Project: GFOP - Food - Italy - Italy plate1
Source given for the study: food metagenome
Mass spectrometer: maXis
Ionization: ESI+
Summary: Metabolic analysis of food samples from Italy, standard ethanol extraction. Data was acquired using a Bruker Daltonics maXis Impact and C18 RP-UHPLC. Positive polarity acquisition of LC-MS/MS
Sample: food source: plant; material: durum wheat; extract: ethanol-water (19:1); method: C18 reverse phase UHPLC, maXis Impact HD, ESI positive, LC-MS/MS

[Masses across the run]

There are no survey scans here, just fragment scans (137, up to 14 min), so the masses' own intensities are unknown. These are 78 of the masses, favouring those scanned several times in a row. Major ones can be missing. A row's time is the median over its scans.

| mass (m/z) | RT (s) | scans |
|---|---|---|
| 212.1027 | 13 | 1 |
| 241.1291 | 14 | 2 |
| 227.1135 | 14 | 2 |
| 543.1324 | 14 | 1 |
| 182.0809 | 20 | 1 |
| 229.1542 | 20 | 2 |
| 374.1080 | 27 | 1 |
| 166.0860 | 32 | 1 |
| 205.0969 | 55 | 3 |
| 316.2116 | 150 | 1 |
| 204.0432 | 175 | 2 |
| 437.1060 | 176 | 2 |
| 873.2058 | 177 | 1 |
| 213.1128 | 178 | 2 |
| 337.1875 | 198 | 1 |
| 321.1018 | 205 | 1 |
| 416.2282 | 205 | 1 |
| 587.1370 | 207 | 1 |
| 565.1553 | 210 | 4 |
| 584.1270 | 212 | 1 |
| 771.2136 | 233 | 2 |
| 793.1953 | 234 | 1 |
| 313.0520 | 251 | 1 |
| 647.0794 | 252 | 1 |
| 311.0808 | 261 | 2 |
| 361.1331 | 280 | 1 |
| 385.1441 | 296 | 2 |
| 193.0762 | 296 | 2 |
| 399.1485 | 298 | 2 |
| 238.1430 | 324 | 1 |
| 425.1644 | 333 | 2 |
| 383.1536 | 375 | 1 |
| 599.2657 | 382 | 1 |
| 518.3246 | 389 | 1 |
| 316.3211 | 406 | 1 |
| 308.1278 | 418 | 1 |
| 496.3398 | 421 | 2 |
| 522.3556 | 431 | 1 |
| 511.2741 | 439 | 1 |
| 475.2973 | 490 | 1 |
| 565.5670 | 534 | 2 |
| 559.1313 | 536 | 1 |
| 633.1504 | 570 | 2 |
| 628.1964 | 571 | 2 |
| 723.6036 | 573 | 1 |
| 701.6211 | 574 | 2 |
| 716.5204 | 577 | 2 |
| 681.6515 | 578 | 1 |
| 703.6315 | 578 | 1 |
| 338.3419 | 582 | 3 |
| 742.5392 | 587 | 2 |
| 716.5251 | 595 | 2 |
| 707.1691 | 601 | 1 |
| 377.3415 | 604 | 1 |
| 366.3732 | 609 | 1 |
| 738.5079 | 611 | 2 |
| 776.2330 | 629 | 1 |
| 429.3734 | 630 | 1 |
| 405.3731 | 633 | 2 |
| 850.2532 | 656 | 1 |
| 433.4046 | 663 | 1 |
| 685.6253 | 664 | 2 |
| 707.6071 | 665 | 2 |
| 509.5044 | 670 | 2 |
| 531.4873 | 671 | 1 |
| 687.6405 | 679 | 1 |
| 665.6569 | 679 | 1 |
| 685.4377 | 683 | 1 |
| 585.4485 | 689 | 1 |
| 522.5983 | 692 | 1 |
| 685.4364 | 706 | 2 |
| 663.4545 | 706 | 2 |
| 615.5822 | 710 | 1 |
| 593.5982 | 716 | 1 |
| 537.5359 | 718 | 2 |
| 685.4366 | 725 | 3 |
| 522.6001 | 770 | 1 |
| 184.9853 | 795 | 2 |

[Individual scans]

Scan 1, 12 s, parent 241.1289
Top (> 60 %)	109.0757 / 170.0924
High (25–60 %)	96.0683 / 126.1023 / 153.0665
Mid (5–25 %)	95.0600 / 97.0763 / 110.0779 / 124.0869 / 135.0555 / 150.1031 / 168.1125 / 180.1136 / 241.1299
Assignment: [M+H]+ of Anserine (C10H16N4O3); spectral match. Cn1cncc1CC(N=C(O)CCN)C(=O)O

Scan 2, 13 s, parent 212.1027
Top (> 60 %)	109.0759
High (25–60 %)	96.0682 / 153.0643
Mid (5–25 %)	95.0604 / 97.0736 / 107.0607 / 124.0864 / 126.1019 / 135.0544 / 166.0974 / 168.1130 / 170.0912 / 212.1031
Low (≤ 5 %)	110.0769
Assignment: Likely N-Acetyl-3-methylhistidine, CC(=O)NC(Cc1cncn1C)C(=O)O (C9H13N3O3, [M+H]+).
Chance of each structure for C9H13N3O3 [M+H]+: N-Acetyl-3-methylhistidine, CC(=O)NC(Cc1cncn1C)C(=O)O: 78% | N-Acetyl-1-methyl-histidine, CC(=O)NC(Cc1cn(C)cn1)C(=O)O: 3% | none of these: 19%

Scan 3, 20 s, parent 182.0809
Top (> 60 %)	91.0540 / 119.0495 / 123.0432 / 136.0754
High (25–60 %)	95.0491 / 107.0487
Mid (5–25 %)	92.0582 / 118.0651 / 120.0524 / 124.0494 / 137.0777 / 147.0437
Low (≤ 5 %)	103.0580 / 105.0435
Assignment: Putatively Tyrosine (C9H11NO3, [M+H]+): NC(Cc1ccc(O)cc1)C(=O)O

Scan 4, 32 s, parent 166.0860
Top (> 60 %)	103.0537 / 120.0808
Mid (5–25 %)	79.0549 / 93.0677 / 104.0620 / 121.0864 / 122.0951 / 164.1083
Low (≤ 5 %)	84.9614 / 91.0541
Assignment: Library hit: Phenylalanine; C9H11NO2; [M+H]+; NC(Cc1ccccc1)C(=O)O.

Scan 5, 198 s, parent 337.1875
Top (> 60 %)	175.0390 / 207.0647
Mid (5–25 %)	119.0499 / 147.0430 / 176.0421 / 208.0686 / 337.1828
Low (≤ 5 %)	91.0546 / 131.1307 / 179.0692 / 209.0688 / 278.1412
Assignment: Tentatively Sinapoylagmatine, COc1cc(C=CC(=O)NCCCCN=C(N)N)cc(OC)c1O (C16H24N4O4, [M+H]+).
Chance of each structure for C16H24N4O4 [M+H]+: Sinapoylagmatine, COc1cc(C=CC(=O)NCCCCN=C(N)N)cc(OC)c1O: 66% | none of these: 34%

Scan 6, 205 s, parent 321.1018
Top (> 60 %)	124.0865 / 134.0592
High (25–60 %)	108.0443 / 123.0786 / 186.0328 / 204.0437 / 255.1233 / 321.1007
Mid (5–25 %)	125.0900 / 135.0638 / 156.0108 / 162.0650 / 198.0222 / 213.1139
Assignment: Neutral formula C14H16N4O3S ([M+H]+); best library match N4-Acetylsulfamethazine, SMILES c1cc(NC(C)=O)ccc1S(=O)(=O)Nc1nc(C)cc(C)n1.

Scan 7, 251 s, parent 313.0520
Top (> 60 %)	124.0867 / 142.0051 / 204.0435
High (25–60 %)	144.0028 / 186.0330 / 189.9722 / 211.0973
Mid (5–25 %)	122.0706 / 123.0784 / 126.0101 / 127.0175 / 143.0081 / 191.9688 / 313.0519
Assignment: Tentatively Cc1cc(C)nc(NS(=O)(=O)c2ccc(N)c(Cl)c2)n1 (C12H13ClN4O2S, [M+H]+).
Chance of each structure for C12H13ClN4O2S [M+H]+: Cc1cc(C)nc(NS(=O)(=O)c2ccc(N)c(Cl)c2)n1: 65% | Cc1cc(C)nc(NS(=O)(=O)c2ccc(N)cc2Cl)n1: 5% | none of these: 30%

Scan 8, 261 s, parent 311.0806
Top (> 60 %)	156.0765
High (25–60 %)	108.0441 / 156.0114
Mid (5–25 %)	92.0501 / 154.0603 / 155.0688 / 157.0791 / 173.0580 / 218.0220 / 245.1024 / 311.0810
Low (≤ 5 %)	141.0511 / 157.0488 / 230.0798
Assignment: Likely Sulfadimethoxine, COc1cc(NS(=O)(=O)c2ccc(N)cc2)nc(OC)n1 (C12H14N4O4S, [M+H]+).
Chance of each structure for C12H14N4O4S [M+H]+: Sulfadimethoxine, COc1cc(NS(=O)(=O)c2ccc(N)cc2)nc(OC)n1: 79% | sulphamoprine, COc1cc(OC)nc(NS(=O)(=O)c2ccc(N)cc2)n1: 9% | Sulfadoxine, COc1ncnc(NS(=O)(=O)c2ccc(N)cc2)c1OC: 5% | none of these: 7%

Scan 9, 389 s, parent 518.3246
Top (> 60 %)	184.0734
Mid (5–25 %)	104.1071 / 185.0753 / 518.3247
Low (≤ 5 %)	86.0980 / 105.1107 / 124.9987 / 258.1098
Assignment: [M+H]+ of LPC 18:3, C26H48NO7P (rule-based lipid annotation).

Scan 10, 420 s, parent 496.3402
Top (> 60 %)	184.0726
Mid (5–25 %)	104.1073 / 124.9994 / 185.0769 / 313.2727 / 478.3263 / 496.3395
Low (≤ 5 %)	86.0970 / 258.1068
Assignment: LPC 16:0, C24H50NO7P, [M+H]+; lysophosphatidylcholine by its class-specific fragments.

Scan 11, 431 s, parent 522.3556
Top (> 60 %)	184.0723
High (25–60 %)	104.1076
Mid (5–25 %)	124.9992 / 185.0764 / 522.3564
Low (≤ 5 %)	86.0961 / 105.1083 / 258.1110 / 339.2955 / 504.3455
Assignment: LPC 18:1, C26H52NO7P, [M+H]+; lysophosphatidylcholine by its class-specific fragments.

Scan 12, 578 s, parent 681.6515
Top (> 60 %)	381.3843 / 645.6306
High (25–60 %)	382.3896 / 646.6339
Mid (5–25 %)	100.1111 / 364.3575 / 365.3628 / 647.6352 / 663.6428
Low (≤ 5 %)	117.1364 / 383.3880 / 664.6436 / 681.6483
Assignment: Tentatively CCCCCCC(O)CCCCCCCCCCC(=O)NCCCCCCNC(=O)CCCCCCCCCCC(O)CCCCCC or a related isomer (C42H84N2O4, [M+H]+).

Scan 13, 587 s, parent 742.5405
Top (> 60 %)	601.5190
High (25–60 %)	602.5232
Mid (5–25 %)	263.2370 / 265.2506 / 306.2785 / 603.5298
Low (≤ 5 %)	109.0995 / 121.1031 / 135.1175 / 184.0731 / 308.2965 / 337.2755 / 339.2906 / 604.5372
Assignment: phosphatidylethanolamine; PE 36:3; C41H76NO8P; [M+H]+.

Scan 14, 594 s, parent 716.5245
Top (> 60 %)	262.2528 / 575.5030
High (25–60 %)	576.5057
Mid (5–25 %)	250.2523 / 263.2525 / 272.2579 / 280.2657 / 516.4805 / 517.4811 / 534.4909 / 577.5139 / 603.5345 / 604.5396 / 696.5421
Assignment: phosphatidylethanolamine; PE 34:2; C39H74NO8P; [M+H]+.

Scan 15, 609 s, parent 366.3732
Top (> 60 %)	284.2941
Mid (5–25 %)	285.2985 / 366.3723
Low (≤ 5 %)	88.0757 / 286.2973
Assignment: [M+H]+ of C24H47NO; probably N-cyclohexyloctadecanamide, CCCCCCCCCCCCCCCCCC(=O)NC1CCCCC1 or a near isomer. Class: Fatty Acyls.

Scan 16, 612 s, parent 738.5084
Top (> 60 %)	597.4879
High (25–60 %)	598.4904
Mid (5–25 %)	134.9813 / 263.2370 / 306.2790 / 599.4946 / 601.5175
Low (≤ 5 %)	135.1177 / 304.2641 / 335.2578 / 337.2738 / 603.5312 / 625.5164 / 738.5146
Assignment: Level 3: PE 36:5 | C41H72NO8P | [M+H]+.

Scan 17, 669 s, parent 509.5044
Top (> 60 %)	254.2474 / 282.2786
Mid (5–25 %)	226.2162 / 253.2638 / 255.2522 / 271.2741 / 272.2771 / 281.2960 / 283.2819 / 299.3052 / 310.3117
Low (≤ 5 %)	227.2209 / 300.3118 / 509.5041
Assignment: Tentatively N-[2-(tetradecanoylamino)ethyl]hexadecanamide, CCCCCCCCCCCCCCCC(=O)NCCNC(=O)CCCCCCCCCCCCC or a related isomer (C32H64N2O2, [M+H]+).

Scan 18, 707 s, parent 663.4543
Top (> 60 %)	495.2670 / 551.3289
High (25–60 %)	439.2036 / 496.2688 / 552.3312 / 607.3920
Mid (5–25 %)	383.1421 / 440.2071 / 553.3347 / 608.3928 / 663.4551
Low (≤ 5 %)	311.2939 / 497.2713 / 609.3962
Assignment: Putatively Tris(2,4-di-tert-butylphenyl)phosphate (C42H63O4P, [M+H]+): CC(C)(C)c1ccc(OP(=O)(Oc2ccc(C(C)(C)C)cc2C(C)(C)C)Oc2ccc(C(C)(C)C)cc2C(C)(C)C)c(C(C)(C)C)c1

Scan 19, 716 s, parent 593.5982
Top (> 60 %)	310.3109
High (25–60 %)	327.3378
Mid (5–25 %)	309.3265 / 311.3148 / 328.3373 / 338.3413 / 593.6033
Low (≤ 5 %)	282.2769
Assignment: [M+H]+ of C38H76N2O2; probably CCCCCCCCCCCCCCCCCC(=O)NCCNC(=O)CCCCCCCCCCCCCCCCC or a near isomer.

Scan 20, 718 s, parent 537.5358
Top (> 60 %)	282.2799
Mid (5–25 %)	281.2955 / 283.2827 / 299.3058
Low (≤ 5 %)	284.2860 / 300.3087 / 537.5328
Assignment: Tentatively N-[2-(hexadecanoylamino)ethyl]hexadecanamide, CCCCCCCCCCCCCCCC(=O)NCCNC(=O)CCCCCCCCCCCCCCC or a related isomer (C34H68N2O2, [M+H]+).

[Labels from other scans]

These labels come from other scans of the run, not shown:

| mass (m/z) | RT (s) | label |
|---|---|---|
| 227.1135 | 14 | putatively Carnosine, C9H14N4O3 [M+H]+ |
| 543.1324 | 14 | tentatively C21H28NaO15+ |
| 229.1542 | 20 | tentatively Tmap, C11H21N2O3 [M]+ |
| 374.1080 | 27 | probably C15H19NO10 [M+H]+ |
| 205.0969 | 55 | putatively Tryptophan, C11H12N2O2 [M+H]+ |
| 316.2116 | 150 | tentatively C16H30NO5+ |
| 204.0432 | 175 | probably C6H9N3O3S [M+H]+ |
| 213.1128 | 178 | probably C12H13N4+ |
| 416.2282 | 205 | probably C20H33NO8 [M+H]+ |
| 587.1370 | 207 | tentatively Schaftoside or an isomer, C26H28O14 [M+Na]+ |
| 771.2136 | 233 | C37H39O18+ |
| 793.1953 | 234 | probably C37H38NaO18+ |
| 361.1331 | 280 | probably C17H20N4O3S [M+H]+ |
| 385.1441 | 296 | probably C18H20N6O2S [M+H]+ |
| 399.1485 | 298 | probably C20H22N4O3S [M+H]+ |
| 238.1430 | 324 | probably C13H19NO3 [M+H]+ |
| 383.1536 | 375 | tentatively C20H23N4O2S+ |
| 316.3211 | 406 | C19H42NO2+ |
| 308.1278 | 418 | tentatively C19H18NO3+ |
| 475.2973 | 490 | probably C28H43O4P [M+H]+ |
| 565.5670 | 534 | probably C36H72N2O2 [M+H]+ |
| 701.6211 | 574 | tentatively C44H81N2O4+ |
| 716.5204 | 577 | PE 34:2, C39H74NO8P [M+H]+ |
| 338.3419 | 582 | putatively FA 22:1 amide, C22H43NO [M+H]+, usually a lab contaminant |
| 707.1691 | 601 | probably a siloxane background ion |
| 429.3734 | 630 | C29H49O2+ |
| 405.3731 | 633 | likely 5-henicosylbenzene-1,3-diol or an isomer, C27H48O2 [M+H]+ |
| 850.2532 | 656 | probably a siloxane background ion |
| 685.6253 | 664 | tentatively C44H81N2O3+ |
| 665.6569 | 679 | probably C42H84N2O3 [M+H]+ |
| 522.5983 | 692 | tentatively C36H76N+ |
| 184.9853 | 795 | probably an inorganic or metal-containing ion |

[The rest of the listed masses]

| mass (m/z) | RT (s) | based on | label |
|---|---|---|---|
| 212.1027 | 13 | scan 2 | likely N-Acetyl-3-methylhistidine, C9H13N3O3 [M+H]+ |
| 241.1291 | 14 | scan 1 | putatively Anserine, C10H16N4O3 [M+H]+ |
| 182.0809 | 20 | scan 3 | putatively Tyrosine, C9H11NO3 [M+H]+ |
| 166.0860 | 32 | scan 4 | putatively Phenylalanine, C9H11NO2 [M+H]+ |
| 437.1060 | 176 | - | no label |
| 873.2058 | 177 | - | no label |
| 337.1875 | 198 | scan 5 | tentatively Sinapoylagmatine, C16H24N4O4 [M+H]+ |
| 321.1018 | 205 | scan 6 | putatively N4-Acetylsulfamethazine, C14H16N4O3S [M+H]+ |
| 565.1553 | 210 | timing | probably [M+H]+ of the molecule that gives 587.1370 (tentatively Schaftoside or an isomer) |
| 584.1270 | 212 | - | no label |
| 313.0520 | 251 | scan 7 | tentatively Cc1cc(C)nc(NS(=O)(=O)c2ccc(N)c(Cl)c2)n1, C12H13ClN4O2S [M+H]+, often an added standard |
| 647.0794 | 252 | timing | probably [2M+Na]+ of the molecule that gives 313.0520 (tentatively Cc1cc(C)nc(NS(=O)(=O)c2ccc(N)c(Cl)c2)n1), often an added standard |
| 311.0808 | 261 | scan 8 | likely Sulfadimethoxine, C12H14N4O4S [M+H]+, often an added standard |
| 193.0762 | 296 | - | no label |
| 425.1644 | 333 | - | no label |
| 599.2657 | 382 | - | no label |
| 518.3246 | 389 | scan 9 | LPC 18:3, C26H48NO7P [M+H]+ |
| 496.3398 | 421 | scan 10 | LPC 16:0, C24H50NO7P [M+H]+ |
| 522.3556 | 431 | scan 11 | LPC 18:1, C26H52NO7P [M+H]+ |
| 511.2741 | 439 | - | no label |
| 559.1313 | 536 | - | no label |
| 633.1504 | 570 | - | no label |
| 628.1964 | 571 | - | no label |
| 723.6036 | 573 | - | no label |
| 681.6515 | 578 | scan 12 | tentatively CCCCCCC(O)CCCCCCCCCCC(=O)NCCCCCCNC(=O)CCCCCCCCCCC(O)CCCCCC or an isomer, C42H84N2O4 [M+H]+, usually a lab contaminant |
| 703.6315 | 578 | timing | probably [M+Na]+ of the molecule that gives 681.6515 (C42H84N2O4), usually a lab contaminant |
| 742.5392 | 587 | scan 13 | PE 36:3, C41H76NO8P [M+H]+ |
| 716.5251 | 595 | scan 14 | PE 34:2, C39H74NO8P [M+H]+ |
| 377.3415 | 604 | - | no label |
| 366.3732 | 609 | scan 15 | likely N-cyclohexyloctadecanamide or an isomer, C24H47NO [M+H]+, usually a lab contaminant |
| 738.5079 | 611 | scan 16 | PE 36:5, C41H72NO8P [M+H]+ |
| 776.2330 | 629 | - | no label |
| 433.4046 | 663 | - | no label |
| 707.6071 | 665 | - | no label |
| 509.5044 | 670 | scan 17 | tentatively N-[2-(tetradecanoylamino)ethyl]hexadecanamide or an isomer, C32H64N2O2 [M+H]+, usually a lab contaminant |
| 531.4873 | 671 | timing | probably [M+Na]+ of the molecule that gives 509.5044 (C32H64N2O2), usually a lab contaminant |
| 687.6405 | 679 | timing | probably [M+Na]+ of the molecule that gives 665.6569 (C42H84N2O3) |
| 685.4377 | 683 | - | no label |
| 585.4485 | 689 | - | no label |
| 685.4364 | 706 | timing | probably [M+Na]+ of the molecule that gives 663.4545 (putatively Tris(2,4-di-tert-butylphenyl)phosphate), usually a lab contaminant |
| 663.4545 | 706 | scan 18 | putatively Tris(2,4-di-tert-butylphenyl)phosphate, C42H63O4P [M+H]+, usually a lab contaminant |
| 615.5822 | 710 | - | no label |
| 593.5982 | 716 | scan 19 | likely CCCCCCCCCCCCCCCCCC(=O)NCCNC(=O)CCCCCCCCCCCCCCCCC or an isomer, C38H76N2O2 [M+H]+, usually a lab contaminant |
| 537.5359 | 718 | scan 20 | tentatively N-[2-(hexadecanoylamino)ethyl]hexadecanamide or an isomer, C34H68N2O2 [M+H]+, usually a lab contaminant |
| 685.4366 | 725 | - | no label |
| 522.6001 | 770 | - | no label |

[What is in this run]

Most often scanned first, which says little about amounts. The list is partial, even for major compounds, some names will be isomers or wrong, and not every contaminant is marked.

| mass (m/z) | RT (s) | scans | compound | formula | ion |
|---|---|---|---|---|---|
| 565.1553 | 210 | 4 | tentatively Schaftoside or an isomer | C26H28O14 | probably [M+H]+ |
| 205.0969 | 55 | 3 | putatively Tryptophan | C11H12N2O2 | [M+H]+ |
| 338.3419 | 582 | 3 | putatively FA 22:1 amide, usually a lab contaminant | C22H43NO | [M+H]+ |
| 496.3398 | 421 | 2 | LPC 16:0 | C24H50NO7P | [M+H]+ |
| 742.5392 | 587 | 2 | PE 36:3 | C41H76NO8P | [M+H]+ |
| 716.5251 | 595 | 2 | PE 34:2 | C39H74NO8P | [M+H]+ |
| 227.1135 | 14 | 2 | putatively Carnosine | C9H14N4O3 | [M+H]+ |
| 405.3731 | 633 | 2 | likely 5-henicosylbenzene-1,3-diol or an isomer | C27H48O2 | [M+H]+ |
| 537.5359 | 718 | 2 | tentatively N-[2-(hexadecanoylamino)ethyl]hexadecanamide or an isomer, usually a lab contaminant | C34H68N2O2 | [M+H]+ |
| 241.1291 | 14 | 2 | putatively Anserine | C10H16N4O3 | [M+H]+ |
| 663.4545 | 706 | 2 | putatively Tris(2,4-di-tert-butylphenyl)phosphate, usually a lab contaminant | C42H63O4P | [M+H]+ |
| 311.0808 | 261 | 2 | likely Sulfadimethoxine, often an added standard | C12H14N4O4S | [M+H]+ |
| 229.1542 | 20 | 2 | tentatively Tmap | C11H21N2O3 | [M]+ |
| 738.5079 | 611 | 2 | PE 36:5 | C41H72NO8P | [M+H]+ |
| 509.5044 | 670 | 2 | tentatively N-[2-(tetradecanoylamino)ethyl]hexadecanamide or an isomer, usually a lab contaminant | C32H64N2O2 | [M+H]+ |
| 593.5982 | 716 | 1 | likely CCCCCCCCCCCCCCCCCC(=O)NCCNC(=O)CCCCCCCCCCCCCCCCC or an isomer, usually a lab contaminant | C38H76N2O2 | [M+H]+ |
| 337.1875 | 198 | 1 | tentatively Sinapoylagmatine | C16H24N4O4 | [M+H]+ |
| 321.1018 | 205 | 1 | putatively N4-Acetylsulfamethazine | C14H16N4O3S | [M+H]+ |
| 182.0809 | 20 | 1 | putatively Tyrosine | C9H11NO3 | [M+H]+ |
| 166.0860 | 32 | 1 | putatively Phenylalanine | C9H11NO2 | [M+H]+ |
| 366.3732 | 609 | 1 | likely N-cyclohexyloctadecanamide or an isomer, usually a lab contaminant | C24H47NO | [M+H]+ |
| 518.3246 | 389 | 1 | LPC 18:3 | C26H48NO7P | [M+H]+ |
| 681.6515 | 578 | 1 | tentatively CCCCCCC(O)CCCCCCCCCCC(=O)NCCCCCCNC(=O)CCCCCCCCCCC(O)CCCCCC or an isomer, usually a lab contaminant | C42H84N2O4 | [M+H]+ |
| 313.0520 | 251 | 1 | tentatively Cc1cc(C)nc(NS(=O)(=O)c2ccc(N)c(Cl)c2)n1, often an added standard | C12H13ClN4O2S | [M+H]+ |
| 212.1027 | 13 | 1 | likely N-Acetyl-3-methylhistidine | C9H13N3O3 | [M+H]+ |
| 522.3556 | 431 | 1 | LPC 18:1 | C26H52NO7P | [M+H]+ |